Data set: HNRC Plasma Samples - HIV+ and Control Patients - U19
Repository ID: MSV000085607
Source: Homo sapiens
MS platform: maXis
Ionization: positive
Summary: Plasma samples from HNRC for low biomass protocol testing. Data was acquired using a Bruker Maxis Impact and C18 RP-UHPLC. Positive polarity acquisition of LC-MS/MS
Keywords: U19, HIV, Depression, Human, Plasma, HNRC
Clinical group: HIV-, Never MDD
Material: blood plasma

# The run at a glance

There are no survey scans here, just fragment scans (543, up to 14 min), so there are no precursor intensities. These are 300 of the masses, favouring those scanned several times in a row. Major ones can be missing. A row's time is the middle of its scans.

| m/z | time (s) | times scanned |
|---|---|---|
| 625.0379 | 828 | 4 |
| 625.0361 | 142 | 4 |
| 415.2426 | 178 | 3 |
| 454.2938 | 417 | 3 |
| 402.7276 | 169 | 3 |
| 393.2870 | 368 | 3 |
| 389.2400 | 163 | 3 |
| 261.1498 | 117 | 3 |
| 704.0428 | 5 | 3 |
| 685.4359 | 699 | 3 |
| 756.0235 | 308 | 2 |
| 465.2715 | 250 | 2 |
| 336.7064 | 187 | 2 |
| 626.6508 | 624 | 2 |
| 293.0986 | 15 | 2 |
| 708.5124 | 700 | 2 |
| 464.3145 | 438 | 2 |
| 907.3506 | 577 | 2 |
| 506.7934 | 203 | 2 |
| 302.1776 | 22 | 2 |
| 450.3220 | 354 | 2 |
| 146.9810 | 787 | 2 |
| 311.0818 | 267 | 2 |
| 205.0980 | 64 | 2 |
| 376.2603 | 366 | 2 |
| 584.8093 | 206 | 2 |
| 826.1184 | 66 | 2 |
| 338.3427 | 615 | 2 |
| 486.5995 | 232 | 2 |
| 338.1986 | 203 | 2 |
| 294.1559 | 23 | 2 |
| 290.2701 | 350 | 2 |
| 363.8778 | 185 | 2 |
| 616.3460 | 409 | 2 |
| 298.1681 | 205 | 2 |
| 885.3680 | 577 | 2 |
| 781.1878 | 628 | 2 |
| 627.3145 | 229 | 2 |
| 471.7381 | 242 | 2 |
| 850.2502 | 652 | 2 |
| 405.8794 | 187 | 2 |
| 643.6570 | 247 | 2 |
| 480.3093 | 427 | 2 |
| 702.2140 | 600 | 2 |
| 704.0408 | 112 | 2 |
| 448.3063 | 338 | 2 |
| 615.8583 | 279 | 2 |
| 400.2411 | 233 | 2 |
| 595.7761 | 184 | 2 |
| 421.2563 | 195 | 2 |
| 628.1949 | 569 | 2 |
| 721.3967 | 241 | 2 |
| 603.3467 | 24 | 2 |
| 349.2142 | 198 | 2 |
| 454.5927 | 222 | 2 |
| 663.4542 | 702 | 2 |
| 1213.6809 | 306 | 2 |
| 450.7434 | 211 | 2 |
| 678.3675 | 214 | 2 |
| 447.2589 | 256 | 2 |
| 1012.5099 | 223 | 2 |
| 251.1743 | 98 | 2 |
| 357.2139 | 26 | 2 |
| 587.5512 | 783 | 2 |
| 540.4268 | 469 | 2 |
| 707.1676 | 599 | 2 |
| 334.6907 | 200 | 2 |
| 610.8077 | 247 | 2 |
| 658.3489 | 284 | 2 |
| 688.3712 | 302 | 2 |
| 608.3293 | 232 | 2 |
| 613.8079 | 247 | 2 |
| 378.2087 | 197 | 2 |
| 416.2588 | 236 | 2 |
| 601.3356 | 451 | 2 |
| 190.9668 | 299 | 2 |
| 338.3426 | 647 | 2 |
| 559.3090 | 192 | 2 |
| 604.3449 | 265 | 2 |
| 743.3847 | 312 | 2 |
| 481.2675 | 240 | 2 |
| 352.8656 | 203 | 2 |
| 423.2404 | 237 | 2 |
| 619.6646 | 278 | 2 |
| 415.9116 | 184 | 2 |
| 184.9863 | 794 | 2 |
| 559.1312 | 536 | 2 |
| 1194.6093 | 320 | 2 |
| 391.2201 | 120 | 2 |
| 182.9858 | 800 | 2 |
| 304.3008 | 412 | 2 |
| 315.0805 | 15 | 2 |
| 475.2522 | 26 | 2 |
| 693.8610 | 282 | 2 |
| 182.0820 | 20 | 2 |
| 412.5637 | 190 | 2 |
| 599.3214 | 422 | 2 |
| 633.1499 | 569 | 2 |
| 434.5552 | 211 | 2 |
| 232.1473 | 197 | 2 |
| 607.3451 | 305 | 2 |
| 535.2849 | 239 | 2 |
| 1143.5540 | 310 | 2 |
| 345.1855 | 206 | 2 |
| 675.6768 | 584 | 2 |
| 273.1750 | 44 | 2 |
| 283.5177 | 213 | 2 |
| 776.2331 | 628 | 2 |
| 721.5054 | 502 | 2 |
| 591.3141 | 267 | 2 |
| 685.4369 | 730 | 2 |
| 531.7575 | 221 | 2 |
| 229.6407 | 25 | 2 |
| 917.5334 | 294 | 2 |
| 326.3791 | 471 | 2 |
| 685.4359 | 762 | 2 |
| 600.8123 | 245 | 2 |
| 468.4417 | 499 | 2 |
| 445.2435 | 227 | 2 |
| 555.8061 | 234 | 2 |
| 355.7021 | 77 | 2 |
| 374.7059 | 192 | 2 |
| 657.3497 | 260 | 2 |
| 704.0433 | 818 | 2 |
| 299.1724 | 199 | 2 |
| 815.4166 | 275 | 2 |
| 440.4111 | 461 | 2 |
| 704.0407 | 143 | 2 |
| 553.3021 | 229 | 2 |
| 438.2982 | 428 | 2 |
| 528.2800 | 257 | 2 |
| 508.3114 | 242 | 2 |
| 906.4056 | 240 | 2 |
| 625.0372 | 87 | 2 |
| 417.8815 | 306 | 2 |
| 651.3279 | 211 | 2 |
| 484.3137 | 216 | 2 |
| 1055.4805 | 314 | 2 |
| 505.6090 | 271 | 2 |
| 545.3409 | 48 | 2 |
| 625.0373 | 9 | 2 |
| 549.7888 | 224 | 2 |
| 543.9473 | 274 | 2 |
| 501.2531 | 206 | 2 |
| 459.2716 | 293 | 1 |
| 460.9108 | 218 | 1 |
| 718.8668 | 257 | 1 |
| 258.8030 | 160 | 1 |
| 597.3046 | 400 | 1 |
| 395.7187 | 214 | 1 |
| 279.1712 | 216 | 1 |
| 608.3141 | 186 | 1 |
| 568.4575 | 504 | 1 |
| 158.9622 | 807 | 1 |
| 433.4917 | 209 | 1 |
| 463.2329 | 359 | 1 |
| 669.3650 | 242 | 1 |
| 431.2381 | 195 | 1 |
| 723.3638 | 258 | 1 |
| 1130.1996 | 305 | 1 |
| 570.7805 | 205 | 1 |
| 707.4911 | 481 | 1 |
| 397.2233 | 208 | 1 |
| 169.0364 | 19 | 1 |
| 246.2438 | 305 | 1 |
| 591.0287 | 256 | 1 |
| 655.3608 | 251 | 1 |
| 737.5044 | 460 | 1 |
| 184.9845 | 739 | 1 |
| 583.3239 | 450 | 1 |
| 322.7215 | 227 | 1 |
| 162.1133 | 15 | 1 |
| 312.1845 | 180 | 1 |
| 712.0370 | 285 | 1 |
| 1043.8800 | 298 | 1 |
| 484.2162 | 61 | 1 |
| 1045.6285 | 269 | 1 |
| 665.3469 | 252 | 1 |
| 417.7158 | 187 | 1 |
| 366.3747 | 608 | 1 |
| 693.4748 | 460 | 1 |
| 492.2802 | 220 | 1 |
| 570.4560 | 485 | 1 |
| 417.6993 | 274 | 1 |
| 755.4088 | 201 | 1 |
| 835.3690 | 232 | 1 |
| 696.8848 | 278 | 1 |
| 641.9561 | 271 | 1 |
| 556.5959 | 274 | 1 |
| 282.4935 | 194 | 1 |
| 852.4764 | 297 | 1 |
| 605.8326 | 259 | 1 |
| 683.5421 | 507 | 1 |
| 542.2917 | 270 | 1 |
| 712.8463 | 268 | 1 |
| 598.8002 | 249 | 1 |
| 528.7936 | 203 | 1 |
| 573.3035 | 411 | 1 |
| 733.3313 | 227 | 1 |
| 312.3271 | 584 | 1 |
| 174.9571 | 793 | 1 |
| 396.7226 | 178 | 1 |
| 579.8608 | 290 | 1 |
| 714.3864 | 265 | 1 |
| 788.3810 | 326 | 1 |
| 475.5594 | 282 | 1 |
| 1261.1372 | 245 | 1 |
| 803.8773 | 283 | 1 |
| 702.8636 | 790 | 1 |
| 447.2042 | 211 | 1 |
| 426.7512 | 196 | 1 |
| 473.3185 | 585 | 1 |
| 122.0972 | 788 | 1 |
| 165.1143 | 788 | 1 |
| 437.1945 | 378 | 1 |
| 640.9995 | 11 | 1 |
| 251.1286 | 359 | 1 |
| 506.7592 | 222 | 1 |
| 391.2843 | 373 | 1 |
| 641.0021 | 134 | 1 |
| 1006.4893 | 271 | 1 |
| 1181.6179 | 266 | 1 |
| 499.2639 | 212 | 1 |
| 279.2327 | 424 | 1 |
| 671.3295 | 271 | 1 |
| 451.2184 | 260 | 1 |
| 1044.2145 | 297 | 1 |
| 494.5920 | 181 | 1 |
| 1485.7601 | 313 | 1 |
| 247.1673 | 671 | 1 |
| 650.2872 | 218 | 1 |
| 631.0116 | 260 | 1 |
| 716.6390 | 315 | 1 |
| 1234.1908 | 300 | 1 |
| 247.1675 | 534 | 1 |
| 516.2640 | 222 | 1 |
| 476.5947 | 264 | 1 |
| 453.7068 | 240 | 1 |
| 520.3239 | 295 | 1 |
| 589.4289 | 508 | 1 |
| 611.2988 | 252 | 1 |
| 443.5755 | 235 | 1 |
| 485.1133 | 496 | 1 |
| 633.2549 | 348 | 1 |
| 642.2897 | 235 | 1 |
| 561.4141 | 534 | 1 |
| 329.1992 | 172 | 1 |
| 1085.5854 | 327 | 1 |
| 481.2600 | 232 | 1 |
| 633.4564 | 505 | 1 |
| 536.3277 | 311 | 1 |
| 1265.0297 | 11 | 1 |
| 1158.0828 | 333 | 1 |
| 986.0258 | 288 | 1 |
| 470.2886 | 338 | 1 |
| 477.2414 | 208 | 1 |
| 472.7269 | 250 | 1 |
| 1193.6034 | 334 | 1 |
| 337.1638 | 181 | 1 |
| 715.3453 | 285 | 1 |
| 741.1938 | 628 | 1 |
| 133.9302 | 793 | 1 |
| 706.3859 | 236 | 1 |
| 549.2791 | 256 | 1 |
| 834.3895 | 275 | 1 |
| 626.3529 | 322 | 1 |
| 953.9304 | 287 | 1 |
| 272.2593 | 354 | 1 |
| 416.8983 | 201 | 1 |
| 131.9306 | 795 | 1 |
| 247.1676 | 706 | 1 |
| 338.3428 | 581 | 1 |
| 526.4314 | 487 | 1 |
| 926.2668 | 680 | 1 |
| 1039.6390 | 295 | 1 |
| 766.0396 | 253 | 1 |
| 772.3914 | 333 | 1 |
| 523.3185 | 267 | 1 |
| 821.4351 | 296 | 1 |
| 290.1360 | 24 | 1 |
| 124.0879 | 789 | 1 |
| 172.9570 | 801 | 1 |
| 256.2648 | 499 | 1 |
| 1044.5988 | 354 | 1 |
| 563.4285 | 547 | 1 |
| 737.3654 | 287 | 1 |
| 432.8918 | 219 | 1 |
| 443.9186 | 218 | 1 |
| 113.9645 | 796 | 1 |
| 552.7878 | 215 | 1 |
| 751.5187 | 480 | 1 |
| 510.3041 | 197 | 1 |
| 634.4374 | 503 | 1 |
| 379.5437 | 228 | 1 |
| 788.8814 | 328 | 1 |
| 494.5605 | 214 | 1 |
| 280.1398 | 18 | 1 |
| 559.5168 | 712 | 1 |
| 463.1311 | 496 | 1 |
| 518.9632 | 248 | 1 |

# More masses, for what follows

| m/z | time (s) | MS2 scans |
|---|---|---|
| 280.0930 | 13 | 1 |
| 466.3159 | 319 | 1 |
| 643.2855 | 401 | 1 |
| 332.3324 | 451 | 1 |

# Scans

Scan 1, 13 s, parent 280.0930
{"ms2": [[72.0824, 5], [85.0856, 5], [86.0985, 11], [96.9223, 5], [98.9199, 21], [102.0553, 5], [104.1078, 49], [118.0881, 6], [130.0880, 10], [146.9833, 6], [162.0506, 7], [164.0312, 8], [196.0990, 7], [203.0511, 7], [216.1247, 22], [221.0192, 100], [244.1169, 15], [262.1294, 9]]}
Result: [M+Na]+ of C8H20NO6P, probably Glycero-3-phosphocholine, C[N+](C)(C)CCOP(=O)([O-])OCC(O)CO. (p = 0.89).
Annotated peaks:
102.0553: C4H8NO2+
104.1078: C5H14NO+ choline
146.9833: C2H5NaO4P+
221.0192: C5H11NaO6P+ from *CCOP(=O)([O-])OCC(O)CO
Chance of each structure for C8H20NO6P [M+Na]+:
0.89 Glycero-3-phosphocholine, C[N+](C)(C)CCOP(=O)([O-])OCC(O)CO
0.11 not listed

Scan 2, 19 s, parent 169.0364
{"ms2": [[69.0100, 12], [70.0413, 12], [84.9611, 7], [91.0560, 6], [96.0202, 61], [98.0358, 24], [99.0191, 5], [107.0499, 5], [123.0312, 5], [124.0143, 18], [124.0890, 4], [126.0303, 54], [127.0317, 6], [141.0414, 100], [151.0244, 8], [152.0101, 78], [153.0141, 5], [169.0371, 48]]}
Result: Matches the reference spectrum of Uric acid. Formula C5H4N4O3, ion [M+H]+, structure O=c1[nH]c(=O)c2[nH]c(=O)[nH]c2[nH]1. Regioisomers cannot be ruled out by MS2.
Annotated peaks:
96.0202: C3H2N3O+ (C2H3NO2 lost)
98.0358: C3H4N3O+ (C2HNO2 lost)
99.0191: C3H3N2O2+ (C2H2N2O lost)
123.0312: C4H3N4O+ (CH2O2 lost)
124.0143: C4H2N3O2+ (CH3NO lost)
126.0303: C4H4N3O2+ (HNCO lost)
141.0414: C4H5N4O2+ (CO lost)
169.0371: C5H5N4O3+ (precursor)

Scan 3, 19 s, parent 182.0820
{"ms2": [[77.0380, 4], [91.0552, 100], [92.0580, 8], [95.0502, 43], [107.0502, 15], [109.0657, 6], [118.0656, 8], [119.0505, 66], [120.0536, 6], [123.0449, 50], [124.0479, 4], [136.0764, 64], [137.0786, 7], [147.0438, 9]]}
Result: Putatively Tyrosine (C9H11NO3, [M+H]+): NC(Cc1ccc(O)cc1)C(=O)O.
Annotated peaks:
77.0380: C6H5+ phenyl
91.0552: C7H7+ benzyl/tropylium
95.0502: C6H7O+ from *c1ccc(O)cc1
107.0502: C7H7O+ hydroxybenzyl
109.0657: C7H9O+ from *Cc1ccc(O)cc1
118.0656: C8H8N+ (CH2O2 + H2O lost)
119.0505: C8H7O+ (CH5NO2 lost)
123.0449: C7H7O2+ (C2H5NO lost)
136.0764: C8H10NO+ tyrosine immonium
147.0438: C9H7O2+ (H2O + NH3 lost)

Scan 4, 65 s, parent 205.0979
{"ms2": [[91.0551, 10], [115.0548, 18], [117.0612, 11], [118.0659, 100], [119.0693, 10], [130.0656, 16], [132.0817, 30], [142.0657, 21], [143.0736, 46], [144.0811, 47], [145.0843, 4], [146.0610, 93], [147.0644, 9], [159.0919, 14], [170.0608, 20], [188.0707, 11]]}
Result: Neutral formula C11H12N2O2 ([M+H]+); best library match Tryptophan, SMILES NC(Cc1c[nH]c2ccccc12)C(=O)O.
Annotated peaks:
91.0551: C7H7+
115.0548: C9H7+ (C2H6N2O2 lost)
118.0659: C8H8N+ from *c1c[nH]c2ccccc12
130.0656: C9H8N+ indolylmethyl (quinolinium)
132.0817: C9H10N+ from *Cc1c[nH]c2ccccc12
142.0657: C10H8N+ (CH5NO2 lost)
143.0736: C10H9N+•
144.0811: C10H10N+ (CH3NO2 lost)
146.0610: C9H8NO+ (C2H5NO lost)
159.0919: C10H11N2+ tryptophan immonium
170.0608: C11H8NO+ (H2O + NH3 lost)
188.0707: C11H10NO2+ (NH3 lost)

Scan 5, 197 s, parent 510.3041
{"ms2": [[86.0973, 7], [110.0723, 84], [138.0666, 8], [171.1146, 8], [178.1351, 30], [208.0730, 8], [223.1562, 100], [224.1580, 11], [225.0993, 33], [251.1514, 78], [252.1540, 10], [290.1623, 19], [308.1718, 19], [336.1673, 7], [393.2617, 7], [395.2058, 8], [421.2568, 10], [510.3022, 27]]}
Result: Tentatively CC(C)CC(NC(=O)CNC(=O)C(CC(C)C)NC(=O)C(N)Cc1cnc[nH]1)C(=O)NC(C)C(=O)O or a related isomer (C23H39N7O6, [M+H]+). (p = 0.52). Likely class: Polypeptides.
Annotated peaks:
86.0973: C5H12N+
110.0723: C5H8N3+
138.0666: C6H8N3O+
171.1146: C8H15N2O2+
178.1351: C10H16N3+
208.0730: C9H10N3O3+
225.0993: C9H13N4O3+
308.1718: C14H22N5O3+
336.1673: C15H22N5O4+
393.2617: C19H33N6O3+
395.2058: C17H27N6O5+
421.2568: C20H33N6O4+ (C3H7NO2 lost)
510.3022: C23H40N7O6+ (precursor)
Chance of each structure for C23H39N7O6 [M+H]+:
0.32 CC(C)CC(NC(=O)CNC(=O)C(CC(C)C)NC(=O)C(N)Cc1cnc[nH]1)C(=O)NC(C)C(=O)O
0.03 CCC(C)C(NC(=O)C(N)Cc1cnc[nH]1)C(=O)NCC(=O)NC(CC(C)C)C(=O)NC(C)C(=O)O (in silico)
0.65 not listed

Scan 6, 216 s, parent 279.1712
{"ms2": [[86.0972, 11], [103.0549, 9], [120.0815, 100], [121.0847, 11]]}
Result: Tentatively H-Phe-Leu-OH, CC(C)CC(NC(=O)C(N)Cc1ccccc1)C(=O)O or a related isomer (C15H22N2O3, [M+H]+). (p = 0.55).
Annotated peaks:
86.0972: C5H12N+
103.0549: C8H7+
120.0815: C8H10N+

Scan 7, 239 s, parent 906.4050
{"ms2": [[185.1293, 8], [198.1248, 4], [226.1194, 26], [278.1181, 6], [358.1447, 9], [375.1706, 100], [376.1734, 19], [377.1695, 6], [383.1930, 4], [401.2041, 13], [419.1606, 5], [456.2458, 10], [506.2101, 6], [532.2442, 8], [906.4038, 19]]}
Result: Tentatively CSCCC(NC(=O)C(CCC(N)=O)NC(=O)C1CCCN1C(=O)C(CCSC)NC(=O)C(CC(=O)O)NC(=O)C(NC(=O)C(CC(C)C)NC(=O)C(C)N)C(C)O)C(=O)O or a related isomer (C37H63N9O13S2, [M+H]+). (p = 0.52).
Annotated peaks:
185.1293: C9H17N2O2+
906.4038: C37H64N9O13S2+ (precursor)
Chance of each structure for C37H63N9O13S2 [M+H]+:
0.40 CSCCC(NC(=O)C(CCC(N)=O)NC(=O)C1CCCN1C(=O)C(CCSC)NC(=O)C(CC(=O)O)NC(=O)C(NC(=O)C(CC(C)C)NC(=O)C(C)N)C(C)O)C(=O)O
0.03 CSCCC(NC(=O)C(CCC(N)=O)NC(=O)C1CCCN1C(=O)C(CCSC)NC(=O)C(CC(=O)O)NC(=O)C(NC(=O)C(C)NC(=O)C(N)CC(C)C)C(C)O)C(=O)O (in silico)
0.57 not listed

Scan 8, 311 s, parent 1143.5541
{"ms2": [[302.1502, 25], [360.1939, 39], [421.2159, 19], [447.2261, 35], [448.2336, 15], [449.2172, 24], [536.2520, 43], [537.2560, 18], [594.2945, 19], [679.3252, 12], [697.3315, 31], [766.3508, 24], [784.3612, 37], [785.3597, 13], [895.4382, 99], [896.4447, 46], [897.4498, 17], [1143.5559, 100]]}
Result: Tentatively CSCCC(NC(=O)C1CCCN1C(=O)C(CO)NC(=O)C(Cc1ccccc1)NC(=O)C(Cc1ccccc1)NC(=O)CNC(=O)C1CCCN1C(=O)C(Cc1ccccc1)NC(=O)C(N)C(C)O)C(=O)NC(CC(C)C)C(=O)O or a related isomer (C57H78N10O13S, [M+H]+). (p = 0.51).
Chance of each structure for C57H78N10O13S [M+H]+:
0.11 CSCCC(NC(=O)C1CCCN1C(=O)C(CO)NC(=O)C(Cc1ccccc1)NC(=O)C(Cc1ccccc1)NC(=O)CNC(=O)C1CCCN1C(=O)C(Cc1ccccc1)NC(=O)C(N)C(C)O)C(=O)NC(CC(C)C)C(=O)O
0.89 not listed

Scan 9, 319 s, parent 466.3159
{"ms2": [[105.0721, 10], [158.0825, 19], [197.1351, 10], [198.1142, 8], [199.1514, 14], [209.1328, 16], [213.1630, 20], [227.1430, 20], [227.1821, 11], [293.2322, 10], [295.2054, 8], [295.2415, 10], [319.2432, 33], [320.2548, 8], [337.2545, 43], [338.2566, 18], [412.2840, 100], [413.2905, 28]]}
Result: Level 3: C26H43NO6 | [M+H]+ | glycocholic acid or isomer | CC(CCC(=O)NCC(=O)O)C1CCC2C3C(O)CC4CC(O)CCC4(C)C3CC(O)C12C.
Annotated peaks:
158.0825: C7H12NO3+
209.1328: C16H17+
227.1430: C16H19O+
293.2322: C15H33O5+
319.2432: C24H31+
337.2545: C24H33O+

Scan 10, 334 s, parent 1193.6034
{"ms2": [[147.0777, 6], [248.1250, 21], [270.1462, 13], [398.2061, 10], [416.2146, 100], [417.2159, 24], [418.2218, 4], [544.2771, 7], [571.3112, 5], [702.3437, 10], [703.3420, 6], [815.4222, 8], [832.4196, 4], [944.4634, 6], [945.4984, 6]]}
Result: Tentatively the lipid LPI 18:2 (C27H49O12P, [2M+H]+). Another ion of the same compound would help confirm this. (p = 0.52).
Annotated peaks:
270.1462: C14H22O5+•
815.4222: C37H68O17P+

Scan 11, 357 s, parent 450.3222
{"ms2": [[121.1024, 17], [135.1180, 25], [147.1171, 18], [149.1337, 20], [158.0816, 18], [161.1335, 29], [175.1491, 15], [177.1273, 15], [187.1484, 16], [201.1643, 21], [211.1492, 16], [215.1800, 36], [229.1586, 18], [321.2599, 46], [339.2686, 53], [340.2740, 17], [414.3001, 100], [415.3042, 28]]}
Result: [M+H]+ of C26H43NO5, probably Glycoursodeoxycholic acid, CC(CCC(=O)NCC(=O)O)C1CCC2C3C(O)CC4CC(O)CCC4(C)C3CCC12C. (p = 0.82). Likely class: Steroids and steroid derivatives.
Annotated peaks:
121.1024: C9H13+
135.1180: C10H15+
147.1171: C11H15+
149.1337: C11H17+
158.0816: C7H12NO3+ from *C(C)CCC(=O)NCC(=O)O
161.1335: C12H17+
175.1491: C13H19+
177.1273: C12H17O+
187.1484: C14H19+
201.1643: C15H21+
211.1492: C16H19+
215.1800: C16H23+
229.1586: C16H21O+
321.2599: C24H33+
339.2686: C24H35O+
414.3001: C26H40NO3+ (2 H2O lost)
Chance of each structure for C26H43NO5 [M+H]+:
0.82 Glycoursodeoxycholic acid, CC(CCC(=O)NCC(=O)O)C1CCC2C3C(O)CC4CC(O)CCC4(C)C3CCC12C
0.03 glycodeoxycholic acid, CC(CCC(=O)NCC(=O)O)C1CCC2C3CCC4CC(O)CCC4(C)C3CC(O)C12C
0.15 not listed

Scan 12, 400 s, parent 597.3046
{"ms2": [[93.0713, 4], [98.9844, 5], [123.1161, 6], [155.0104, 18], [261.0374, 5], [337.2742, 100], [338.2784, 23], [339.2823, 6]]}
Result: Tentatively the lipid LPI 18:2 (C27H49O12P, [M+H]+). (p = 0.67).
Annotated peaks:
93.0713: C7H9+
98.9844: H4O4P+
155.0104: C3H8O5P+
261.0374: C6H14O9P+
337.2742: C21H37O3+

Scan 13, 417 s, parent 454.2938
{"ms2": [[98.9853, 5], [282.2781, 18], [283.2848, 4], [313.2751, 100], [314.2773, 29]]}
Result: Level 3: LPE 16:0 | C21H44NO7P | [M+H]+.
Annotated peaks:
98.9853: H4O4P+
313.2751: C19H37O3+

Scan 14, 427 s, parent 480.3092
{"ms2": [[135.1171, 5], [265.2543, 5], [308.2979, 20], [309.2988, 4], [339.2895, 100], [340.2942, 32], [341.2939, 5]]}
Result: Lipid: LPE 18:1 (C23H46NO7P, [M+H]+).
Annotated peaks:
135.1171: C10H15+
265.2543: C18H33O+
308.2979: C20H38NO+
339.2895: C21H39O3+

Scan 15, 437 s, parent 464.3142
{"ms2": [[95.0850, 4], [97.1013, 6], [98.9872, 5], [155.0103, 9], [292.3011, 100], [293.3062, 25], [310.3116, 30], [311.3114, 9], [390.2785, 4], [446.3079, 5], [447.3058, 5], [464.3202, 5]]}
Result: LPE O-18:2, C23H46NO6P, [M+H]+ (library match).
Annotated peaks:
155.0103: C3H8O5P+
292.3011: C20H38N+
310.3116: C20H40NO+
390.2785: C20H41NO4P+ (C3H6O2 lost)
446.3079: C23H45NO5P+ (H2O lost)
464.3202: C23H47NO6P+ (precursor)

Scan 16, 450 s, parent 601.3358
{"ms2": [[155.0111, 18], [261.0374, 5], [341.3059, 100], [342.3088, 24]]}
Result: Likely the lipid LPI 18:0 (C27H53O12P, [M+H]+). (p = 0.78).
Annotated peaks:
155.0111: C3H8O5P+
261.0374: C6H14O9P+
341.3059: C21H41O3+

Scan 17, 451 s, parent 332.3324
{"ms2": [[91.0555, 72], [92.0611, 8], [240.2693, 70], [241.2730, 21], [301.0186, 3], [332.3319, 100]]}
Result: Benzyl-dimethyl-tetradecylammonium, CCCCCCCCCCCCCC[N+](C)(C)Cc1ccccc1 or a close isomer (C23H42N, [M]+). (p = 0.97). Likely class: Benzene and substituted derivatives.
Annotated peaks:
91.0555: C7H7+
240.2693: C16H34N+ (C7H8 lost)
332.3319: C23H42N+ (precursor)

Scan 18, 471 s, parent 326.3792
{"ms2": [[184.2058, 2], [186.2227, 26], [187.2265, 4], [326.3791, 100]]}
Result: Didecyl-dimethylammonium, CCCCCCCCCC[N+](C)(C)CCCCCCCCCC or a close isomer (C22H48N, [M]+). (p = 0.96).
Annotated peaks:
184.2058: C12H26N+
186.2227: C12H28N+
326.3791: C22H48N+ (precursor)

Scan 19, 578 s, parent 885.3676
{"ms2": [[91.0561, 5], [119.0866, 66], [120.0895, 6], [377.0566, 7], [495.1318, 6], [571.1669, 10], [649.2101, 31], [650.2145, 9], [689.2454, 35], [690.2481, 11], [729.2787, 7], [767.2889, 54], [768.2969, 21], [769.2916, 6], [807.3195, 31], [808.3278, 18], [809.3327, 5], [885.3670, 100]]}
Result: Tentatively CC(C)(c1ccccc1)c1ccc(OP2(=O)OCC3(CO2)COP(=O)(Oc2ccc(C(C)(C)c4ccccc4)cc2C(C)(C)c2ccccc2)OC3)c(C(C)(C)c2ccccc2)c1 (C53H58O8P2, [M+H]+). (p = 0.55).
Annotated peaks:
119.0866: C9H11+
377.0566: C14H19O8P2+
495.1318: C30H25O3P2+
649.2101: C42H35O3P2+
729.2787: C41H47O8P2+
808.3278: C47H54O8P2+•
885.3670: C53H59O8P2+ (precursor)
Chance of each structure for C53H58O8P2 [M+H]+:
0.55 CC(C)(c1ccccc1)c1ccc(OP2(=O)OCC3(CO2)COP(=O)(Oc2ccc(C(C)(C)c4ccccc4)cc2C(C)(C)c2ccccc2)OC3)c(C(C)(C)c2ccccc2)c1
0.45 not listed

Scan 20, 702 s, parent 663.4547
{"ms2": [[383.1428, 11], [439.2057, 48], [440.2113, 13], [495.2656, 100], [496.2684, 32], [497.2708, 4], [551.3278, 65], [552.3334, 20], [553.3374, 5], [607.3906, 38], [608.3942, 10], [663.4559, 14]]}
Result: [M+H]+ of Tris(2,4-di-tert-butylphenyl)phosphate (C42H63O4P); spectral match. CC(C)(C)c1ccc(OP(=O)(Oc2ccc(C(C)(C)C)cc2C(C)(C)C)Oc2ccc(C(C)(C)C)cc2C(C)(C)C)c(C(C)(C)C)c1.
Annotated peaks:
383.1428: C22H24O4P+
439.2057: C26H32O4P+
495.2656: C30H40O4P+
551.3278: C34H48O4P+
607.3906: C38H56O4P+ (C4H8 lost)
663.4559: C42H64O4P+ (precursor)

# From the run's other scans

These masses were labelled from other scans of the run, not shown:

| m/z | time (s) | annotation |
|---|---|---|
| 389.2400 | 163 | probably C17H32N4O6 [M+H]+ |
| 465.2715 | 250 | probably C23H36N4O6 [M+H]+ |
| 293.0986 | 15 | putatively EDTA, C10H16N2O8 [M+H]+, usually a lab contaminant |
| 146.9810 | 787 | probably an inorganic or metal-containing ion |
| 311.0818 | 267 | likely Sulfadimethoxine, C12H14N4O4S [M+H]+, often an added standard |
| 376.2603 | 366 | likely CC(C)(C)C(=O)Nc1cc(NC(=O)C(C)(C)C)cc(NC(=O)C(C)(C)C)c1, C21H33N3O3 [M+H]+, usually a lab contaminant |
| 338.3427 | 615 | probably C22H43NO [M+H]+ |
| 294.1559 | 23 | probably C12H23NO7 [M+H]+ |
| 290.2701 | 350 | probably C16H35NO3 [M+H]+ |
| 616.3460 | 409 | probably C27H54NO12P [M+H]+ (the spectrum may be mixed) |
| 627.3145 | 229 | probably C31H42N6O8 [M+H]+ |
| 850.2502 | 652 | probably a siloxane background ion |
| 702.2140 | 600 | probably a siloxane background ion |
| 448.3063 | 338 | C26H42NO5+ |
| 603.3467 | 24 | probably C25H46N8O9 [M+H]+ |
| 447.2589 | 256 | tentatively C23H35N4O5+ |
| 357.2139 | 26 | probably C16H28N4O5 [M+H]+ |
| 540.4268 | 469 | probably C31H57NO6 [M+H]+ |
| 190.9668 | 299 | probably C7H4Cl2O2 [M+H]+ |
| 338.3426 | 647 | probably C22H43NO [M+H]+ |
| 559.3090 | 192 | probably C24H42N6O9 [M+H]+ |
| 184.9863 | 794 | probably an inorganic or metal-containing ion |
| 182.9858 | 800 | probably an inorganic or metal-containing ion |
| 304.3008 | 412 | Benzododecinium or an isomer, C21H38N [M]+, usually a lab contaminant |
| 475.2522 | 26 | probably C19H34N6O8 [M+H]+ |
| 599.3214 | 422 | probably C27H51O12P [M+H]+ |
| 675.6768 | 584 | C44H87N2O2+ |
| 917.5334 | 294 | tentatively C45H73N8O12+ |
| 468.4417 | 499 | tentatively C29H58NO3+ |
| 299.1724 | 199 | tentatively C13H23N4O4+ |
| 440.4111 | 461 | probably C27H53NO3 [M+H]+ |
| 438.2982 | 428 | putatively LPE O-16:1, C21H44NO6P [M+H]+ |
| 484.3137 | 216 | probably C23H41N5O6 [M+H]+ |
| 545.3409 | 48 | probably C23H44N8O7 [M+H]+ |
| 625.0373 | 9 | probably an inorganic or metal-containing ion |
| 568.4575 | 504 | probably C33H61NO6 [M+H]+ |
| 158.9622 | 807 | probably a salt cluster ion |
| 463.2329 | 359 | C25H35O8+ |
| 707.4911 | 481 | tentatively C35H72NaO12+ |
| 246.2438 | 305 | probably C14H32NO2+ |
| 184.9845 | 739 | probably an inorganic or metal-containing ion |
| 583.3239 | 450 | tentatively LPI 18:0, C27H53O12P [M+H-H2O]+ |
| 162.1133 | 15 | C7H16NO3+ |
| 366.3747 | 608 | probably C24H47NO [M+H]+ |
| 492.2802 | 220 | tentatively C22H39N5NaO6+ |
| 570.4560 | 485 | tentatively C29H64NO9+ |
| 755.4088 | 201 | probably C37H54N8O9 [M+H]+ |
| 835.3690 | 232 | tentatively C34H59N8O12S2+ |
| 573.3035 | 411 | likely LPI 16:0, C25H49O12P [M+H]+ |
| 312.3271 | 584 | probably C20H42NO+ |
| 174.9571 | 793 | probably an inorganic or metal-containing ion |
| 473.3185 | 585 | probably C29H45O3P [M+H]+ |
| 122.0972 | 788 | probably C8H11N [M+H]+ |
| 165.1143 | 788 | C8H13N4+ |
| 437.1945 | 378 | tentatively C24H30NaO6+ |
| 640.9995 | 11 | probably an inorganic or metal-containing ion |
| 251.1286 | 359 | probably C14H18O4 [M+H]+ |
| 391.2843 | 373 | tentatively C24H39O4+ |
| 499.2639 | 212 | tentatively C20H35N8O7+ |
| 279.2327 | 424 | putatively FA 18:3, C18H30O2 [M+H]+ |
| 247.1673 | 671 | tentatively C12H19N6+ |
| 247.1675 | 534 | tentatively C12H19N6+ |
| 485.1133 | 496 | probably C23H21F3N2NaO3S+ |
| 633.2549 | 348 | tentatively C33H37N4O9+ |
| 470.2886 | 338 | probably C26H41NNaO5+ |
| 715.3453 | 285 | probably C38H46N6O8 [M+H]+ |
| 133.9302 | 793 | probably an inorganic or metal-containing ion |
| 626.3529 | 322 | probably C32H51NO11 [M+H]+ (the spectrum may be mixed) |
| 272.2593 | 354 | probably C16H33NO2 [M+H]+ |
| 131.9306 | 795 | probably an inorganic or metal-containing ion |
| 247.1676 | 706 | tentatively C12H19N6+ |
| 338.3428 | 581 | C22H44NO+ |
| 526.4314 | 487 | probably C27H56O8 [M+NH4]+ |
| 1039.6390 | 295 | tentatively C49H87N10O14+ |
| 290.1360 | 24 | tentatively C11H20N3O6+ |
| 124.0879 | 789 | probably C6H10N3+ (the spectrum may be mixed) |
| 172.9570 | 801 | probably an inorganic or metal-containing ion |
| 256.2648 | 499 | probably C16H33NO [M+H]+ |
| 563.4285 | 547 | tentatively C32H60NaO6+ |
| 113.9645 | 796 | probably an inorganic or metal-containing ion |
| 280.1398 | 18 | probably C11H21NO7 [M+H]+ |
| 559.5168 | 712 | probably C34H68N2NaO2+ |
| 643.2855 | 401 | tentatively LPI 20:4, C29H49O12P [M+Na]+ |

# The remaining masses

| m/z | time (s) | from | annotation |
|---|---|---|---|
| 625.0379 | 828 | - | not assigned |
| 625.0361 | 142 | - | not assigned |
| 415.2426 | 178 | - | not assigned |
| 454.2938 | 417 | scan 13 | LPE 16:0, C21H44NO7P [M+H]+ |
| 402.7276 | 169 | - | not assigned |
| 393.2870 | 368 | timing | probably [M+NH4]+ of the molecule that gives 376.2603 (C21H33N3O3), usually a lab contaminant |
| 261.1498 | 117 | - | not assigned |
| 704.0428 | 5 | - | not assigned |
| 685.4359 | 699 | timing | probably [M+Na]+ of the molecule that gives 663.4542 (putatively Tris(2,4-di-tert-butylphenyl)phosphate), usually a lab contaminant |
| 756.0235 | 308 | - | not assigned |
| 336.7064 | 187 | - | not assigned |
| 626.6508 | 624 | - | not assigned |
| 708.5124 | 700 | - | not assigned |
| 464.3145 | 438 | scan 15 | putatively LPE O-18:2, C23H46NO6P [M+H]+ |
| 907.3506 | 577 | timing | probably [M+Na]+ of the molecule that gives 885.3680 (C53H58O8P2), usually a lab contaminant |
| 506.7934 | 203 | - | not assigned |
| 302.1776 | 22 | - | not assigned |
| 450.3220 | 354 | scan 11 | likely Glycoursodeoxycholic acid, C26H43NO5 [M+H]+ |
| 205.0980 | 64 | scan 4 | putatively Tryptophan, C11H12N2O2 [M+H]+ |
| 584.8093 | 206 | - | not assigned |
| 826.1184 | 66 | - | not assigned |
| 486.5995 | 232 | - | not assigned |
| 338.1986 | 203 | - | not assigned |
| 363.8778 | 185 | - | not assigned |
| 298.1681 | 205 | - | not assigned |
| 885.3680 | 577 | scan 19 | tentatively CC(C)(c1ccccc1)c1ccc(OP2(=O)OCC3(CO2)COP(=O)(Oc2ccc(C(C)(C)c4ccccc4)cc2C(C)(C)c2ccccc2)OC3)c(C(C)(C)c2ccccc2)c1, C53H58O8P2 [M+H]+, usually a lab contaminant |
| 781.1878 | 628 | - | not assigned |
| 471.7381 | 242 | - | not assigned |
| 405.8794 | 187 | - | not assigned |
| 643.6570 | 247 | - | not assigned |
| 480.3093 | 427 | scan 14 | LPE 18:1, C23H46NO7P [M+H]+ |
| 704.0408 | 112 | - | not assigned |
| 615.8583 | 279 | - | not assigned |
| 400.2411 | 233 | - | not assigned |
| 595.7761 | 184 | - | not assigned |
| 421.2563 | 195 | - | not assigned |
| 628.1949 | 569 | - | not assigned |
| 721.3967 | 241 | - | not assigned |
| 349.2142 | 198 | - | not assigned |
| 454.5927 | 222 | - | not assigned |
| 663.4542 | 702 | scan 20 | putatively Tris(2,4-di-tert-butylphenyl)phosphate, C42H63O4P [M+H]+, usually a lab contaminant |
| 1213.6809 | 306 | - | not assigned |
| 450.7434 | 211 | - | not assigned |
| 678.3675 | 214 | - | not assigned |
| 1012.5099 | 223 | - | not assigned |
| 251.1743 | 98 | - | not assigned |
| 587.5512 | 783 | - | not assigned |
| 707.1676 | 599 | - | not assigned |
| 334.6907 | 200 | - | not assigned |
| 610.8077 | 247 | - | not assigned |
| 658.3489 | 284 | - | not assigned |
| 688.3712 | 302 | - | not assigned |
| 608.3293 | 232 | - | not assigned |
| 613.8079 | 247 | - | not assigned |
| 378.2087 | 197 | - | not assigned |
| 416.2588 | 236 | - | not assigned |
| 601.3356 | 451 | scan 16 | likely LPI 18:0, C27H53O12P [M+H]+ |
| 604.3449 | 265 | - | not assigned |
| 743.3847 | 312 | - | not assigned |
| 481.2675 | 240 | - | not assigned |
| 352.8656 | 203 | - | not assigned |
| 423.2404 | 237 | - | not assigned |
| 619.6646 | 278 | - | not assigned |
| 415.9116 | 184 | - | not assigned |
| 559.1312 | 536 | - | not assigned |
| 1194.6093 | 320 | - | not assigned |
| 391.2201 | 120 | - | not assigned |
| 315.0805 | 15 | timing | probably [M+Na]+ of the molecule that gives 293.0986 (putatively EDTA), usually a lab contaminant |
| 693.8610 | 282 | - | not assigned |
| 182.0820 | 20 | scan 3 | putatively Tyrosine, C9H11NO3 [M+H]+ |
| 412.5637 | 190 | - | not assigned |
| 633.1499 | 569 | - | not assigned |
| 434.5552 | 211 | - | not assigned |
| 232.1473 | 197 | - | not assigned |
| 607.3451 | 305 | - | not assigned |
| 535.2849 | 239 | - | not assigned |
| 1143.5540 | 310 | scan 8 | tentatively CSCCC(NC(=O)C1CCCN1C(=O)C(CO)NC(=O)C(Cc1ccccc1)NC(=O)C(Cc1ccccc1)NC(=O)CNC(=O)C1CCCN1C(=O)C(Cc1ccccc1)NC(=O)C(N)C(C)O)C(=O)NC(CC(C)C)C(=O)O or an isomer, C57H78N10O13S [M+H]+ |
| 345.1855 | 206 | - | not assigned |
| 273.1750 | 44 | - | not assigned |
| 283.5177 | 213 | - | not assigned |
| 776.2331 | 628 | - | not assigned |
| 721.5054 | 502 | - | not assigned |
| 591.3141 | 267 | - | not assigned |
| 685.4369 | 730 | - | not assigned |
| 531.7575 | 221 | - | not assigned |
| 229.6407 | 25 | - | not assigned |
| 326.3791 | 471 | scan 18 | Didecyl-dimethylammonium or an isomer, C22H48N [M]+, usually a lab contaminant |
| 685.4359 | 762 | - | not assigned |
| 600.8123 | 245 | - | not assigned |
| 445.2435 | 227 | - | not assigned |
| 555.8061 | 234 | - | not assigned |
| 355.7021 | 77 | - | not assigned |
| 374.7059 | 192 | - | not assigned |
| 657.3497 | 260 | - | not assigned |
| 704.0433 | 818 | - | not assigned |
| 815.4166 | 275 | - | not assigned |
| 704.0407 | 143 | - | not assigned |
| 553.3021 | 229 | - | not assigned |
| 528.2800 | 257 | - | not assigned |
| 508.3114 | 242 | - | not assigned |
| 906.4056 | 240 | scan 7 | tentatively CSCCC(NC(=O)C(CCC(N)=O)NC(=O)C1CCCN1C(=O)C(CCSC)NC(=O)C(CC(=O)O)NC(=O)C(NC(=O)C(CC(C)C)NC(=O)C(C)N)C(C)O)C(=O)O or an isomer, C37H63N9O13S2 [M+H]+ |
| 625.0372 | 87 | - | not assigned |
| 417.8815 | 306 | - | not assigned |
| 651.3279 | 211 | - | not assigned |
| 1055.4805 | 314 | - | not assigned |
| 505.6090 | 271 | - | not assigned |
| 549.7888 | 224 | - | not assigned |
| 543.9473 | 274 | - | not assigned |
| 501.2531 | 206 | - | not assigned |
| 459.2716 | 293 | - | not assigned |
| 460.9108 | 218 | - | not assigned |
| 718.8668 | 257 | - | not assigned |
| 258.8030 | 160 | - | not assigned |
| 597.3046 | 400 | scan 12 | tentatively LPI 18:2, C27H49O12P [M+H]+ |
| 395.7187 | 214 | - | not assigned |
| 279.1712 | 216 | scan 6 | tentatively H-Phe-Leu-OH or an isomer, C15H22N2O3 [M+H]+ |
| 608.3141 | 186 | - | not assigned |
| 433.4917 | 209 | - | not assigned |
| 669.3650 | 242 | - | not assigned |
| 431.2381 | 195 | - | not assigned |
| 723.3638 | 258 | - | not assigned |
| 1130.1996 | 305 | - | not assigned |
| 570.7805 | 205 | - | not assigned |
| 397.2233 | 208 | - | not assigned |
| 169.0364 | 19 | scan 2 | putatively Uric acid, C5H4N4O3 [M+H]+ |
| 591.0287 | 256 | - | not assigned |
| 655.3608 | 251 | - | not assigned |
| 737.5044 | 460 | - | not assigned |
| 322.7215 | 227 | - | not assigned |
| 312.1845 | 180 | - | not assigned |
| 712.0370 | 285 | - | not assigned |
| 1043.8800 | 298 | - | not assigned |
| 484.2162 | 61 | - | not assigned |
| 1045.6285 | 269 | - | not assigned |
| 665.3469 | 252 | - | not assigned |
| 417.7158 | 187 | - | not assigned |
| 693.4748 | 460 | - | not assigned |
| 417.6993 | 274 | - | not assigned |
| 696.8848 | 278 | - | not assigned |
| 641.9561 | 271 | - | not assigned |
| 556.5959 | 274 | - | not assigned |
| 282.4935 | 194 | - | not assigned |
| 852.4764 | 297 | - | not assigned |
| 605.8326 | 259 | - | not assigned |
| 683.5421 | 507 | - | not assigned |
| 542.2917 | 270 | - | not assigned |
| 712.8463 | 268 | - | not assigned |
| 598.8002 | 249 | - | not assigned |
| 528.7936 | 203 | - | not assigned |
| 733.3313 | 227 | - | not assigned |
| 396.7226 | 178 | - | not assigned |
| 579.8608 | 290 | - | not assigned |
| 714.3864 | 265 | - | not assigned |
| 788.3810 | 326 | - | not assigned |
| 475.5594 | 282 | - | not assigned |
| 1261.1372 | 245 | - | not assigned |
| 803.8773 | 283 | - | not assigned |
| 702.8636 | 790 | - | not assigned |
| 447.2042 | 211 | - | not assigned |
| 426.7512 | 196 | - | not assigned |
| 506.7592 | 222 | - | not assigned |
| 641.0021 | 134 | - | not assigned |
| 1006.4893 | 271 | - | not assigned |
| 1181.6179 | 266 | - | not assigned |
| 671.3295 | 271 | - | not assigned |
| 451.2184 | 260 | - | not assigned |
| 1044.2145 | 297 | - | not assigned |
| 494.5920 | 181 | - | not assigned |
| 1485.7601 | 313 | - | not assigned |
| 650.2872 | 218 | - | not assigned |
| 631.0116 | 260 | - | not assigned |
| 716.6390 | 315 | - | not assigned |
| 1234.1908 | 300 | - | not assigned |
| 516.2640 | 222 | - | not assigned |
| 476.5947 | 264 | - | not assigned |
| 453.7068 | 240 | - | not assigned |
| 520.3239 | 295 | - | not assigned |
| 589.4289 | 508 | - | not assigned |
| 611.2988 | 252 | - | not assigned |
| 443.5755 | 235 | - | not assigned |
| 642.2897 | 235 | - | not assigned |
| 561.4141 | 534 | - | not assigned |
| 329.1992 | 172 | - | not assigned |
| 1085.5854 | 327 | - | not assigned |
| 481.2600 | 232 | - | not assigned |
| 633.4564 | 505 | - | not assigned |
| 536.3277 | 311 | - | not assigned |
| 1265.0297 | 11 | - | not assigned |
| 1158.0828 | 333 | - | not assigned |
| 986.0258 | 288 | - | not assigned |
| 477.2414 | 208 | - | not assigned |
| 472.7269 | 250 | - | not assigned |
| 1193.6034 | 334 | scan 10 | tentatively LPI 18:2, C27H49O12P [2M+H]+ |
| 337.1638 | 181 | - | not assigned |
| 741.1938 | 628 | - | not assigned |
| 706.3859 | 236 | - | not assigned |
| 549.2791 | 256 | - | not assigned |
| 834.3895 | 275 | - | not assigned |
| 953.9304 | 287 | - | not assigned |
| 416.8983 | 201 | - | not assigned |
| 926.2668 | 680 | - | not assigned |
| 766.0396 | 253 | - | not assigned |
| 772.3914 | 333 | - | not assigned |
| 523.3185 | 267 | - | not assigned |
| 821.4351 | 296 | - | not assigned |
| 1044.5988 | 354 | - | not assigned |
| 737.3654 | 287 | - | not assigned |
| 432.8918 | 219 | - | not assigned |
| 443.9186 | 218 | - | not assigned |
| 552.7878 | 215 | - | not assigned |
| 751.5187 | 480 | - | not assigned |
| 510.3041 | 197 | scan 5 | tentatively CC(C)CC(NC(=O)CNC(=O)C(CC(C)C)NC(=O)C(N)Cc1cnc[nH]1)C(=O)NC(C)C(=O)O or an isomer, C23H39N7O6 [M+H]+ |
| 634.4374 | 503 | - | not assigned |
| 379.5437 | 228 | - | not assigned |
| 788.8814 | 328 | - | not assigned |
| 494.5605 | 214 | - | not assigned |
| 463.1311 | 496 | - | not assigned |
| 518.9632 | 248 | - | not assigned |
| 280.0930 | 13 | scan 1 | likely Glycero-3-phosphocholine, C8H20NO6P [M+Na]+ |
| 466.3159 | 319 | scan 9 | tentatively glycocholic acid or an isomer, C26H43NO6 [M+H]+ |
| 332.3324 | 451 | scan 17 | Benzyl-dimethyl-tetradecylammonium or an isomer, C23H42N [M]+, usually a lab contaminant |

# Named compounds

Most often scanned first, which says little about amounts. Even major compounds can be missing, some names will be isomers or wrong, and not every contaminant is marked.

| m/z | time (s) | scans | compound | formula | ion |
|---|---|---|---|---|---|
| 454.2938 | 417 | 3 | LPE 16:0 | C21H44NO7P | [M+H]+ |
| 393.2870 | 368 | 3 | likely CC(C)(C)C(=O)Nc1cc(NC(=O)C(C)(C)C)cc(NC(=O)C(C)(C)C)c1, usually a lab contaminant | C21H33N3O3 | probably [M+NH4]+ |
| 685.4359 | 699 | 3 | putatively Tris(2,4-di-tert-butylphenyl)phosphate, usually a lab contaminant | C42H63O4P | probably [M+Na]+ |
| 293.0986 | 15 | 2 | putatively EDTA, usually a lab contaminant | C10H16N2O8 | [M+H]+ |
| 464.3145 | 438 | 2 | putatively LPE O-18:2 | C23H46NO6P | [M+H]+ |
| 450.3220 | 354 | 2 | likely Glycoursodeoxycholic acid | C26H43NO5 | [M+H]+ |
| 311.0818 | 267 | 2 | likely Sulfadimethoxine, often an added standard | C12H14N4O4S | [M+H]+ |
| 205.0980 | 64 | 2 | putatively Tryptophan | C11H12N2O2 | [M+H]+ |
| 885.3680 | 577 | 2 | tentatively CC(C)(c1ccccc1)c1ccc(OP2(=O)OCC3(CO2)COP(=O)(Oc2ccc(C(C)(C)c4ccccc4)cc2C(C)(C)c2ccccc2)OC3)c(C(C)(C)c2ccccc2)c1, usually a lab contaminant | C53H58O8P2 | [M+H]+ |
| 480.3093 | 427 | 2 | LPE 18:1 | C23H46NO7P | [M+H]+ |
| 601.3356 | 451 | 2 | likely LPI 18:0 | C27H53O12P | [M+H]+ |
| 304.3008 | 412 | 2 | Benzododecinium or an isomer, usually a lab contaminant | C21H38N | [M]+ |
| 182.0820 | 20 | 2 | putatively Tyrosine | C9H11NO3 | [M+H]+ |
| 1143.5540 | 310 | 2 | tentatively CSCCC(NC(=O)C1CCCN1C(=O)C(CO)NC(=O)C(Cc1ccccc1)NC(=O)C(Cc1ccccc1)NC(=O)CNC(=O)C1CCCN1C(=O)C(Cc1ccccc1)NC(=O)C(N)C(C)O)C(=O)NC(CC(C)C)C(=O)O or an isomer | C57H78N10O13S | [M+H]+ |
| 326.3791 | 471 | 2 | Didecyl-dimethylammonium or an isomer, usually a lab contaminant | C22H48N | [M]+ |
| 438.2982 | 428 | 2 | putatively LPE O-16:1 | C21H44NO6P | [M+H]+ |
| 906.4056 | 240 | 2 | tentatively CSCCC(NC(=O)C(CCC(N)=O)NC(=O)C1CCCN1C(=O)C(CCSC)NC(=O)C(CC(=O)O)NC(=O)C(NC(=O)C(CC(C)C)NC(=O)C(C)N)C(C)O)C(=O)O or an isomer | C37H63N9O13S2 | [M+H]+ |
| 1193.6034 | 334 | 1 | tentatively LPI 18:2 | C27H49O12P | [2M+H]+ |
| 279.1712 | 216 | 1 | tentatively H-Phe-Leu-OH or an isomer | C15H22N2O3 | [M+H]+ |
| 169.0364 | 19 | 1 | putatively Uric acid | C5H4N4O3 | [M+H]+ |
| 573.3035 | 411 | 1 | likely LPI 16:0 | C25H49O12P | [M+H]+ |
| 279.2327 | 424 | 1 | putatively FA 18:3 | C18H30O2 | [M+H]+ |
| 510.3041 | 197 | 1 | tentatively CC(C)CC(NC(=O)CNC(=O)C(CC(C)C)NC(=O)C(N)Cc1cnc[nH]1)C(=O)NC(C)C(=O)O or an isomer | C23H39N7O6 | [M+H]+ |
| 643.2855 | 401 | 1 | tentatively LPI 20:4 | C29H49O12P | [M+Na]+ |
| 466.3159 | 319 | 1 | tentatively glycocholic acid or an isomer | C26H43NO6 | [M+H]+ |
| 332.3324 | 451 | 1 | Benzyl-dimethyl-tetradecylammonium or an isomer, usually a lab contaminant | C23H42N | [M]+ |
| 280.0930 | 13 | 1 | likely Glycero-3-phosphocholine | C8H20NO6P | [M+Na]+ |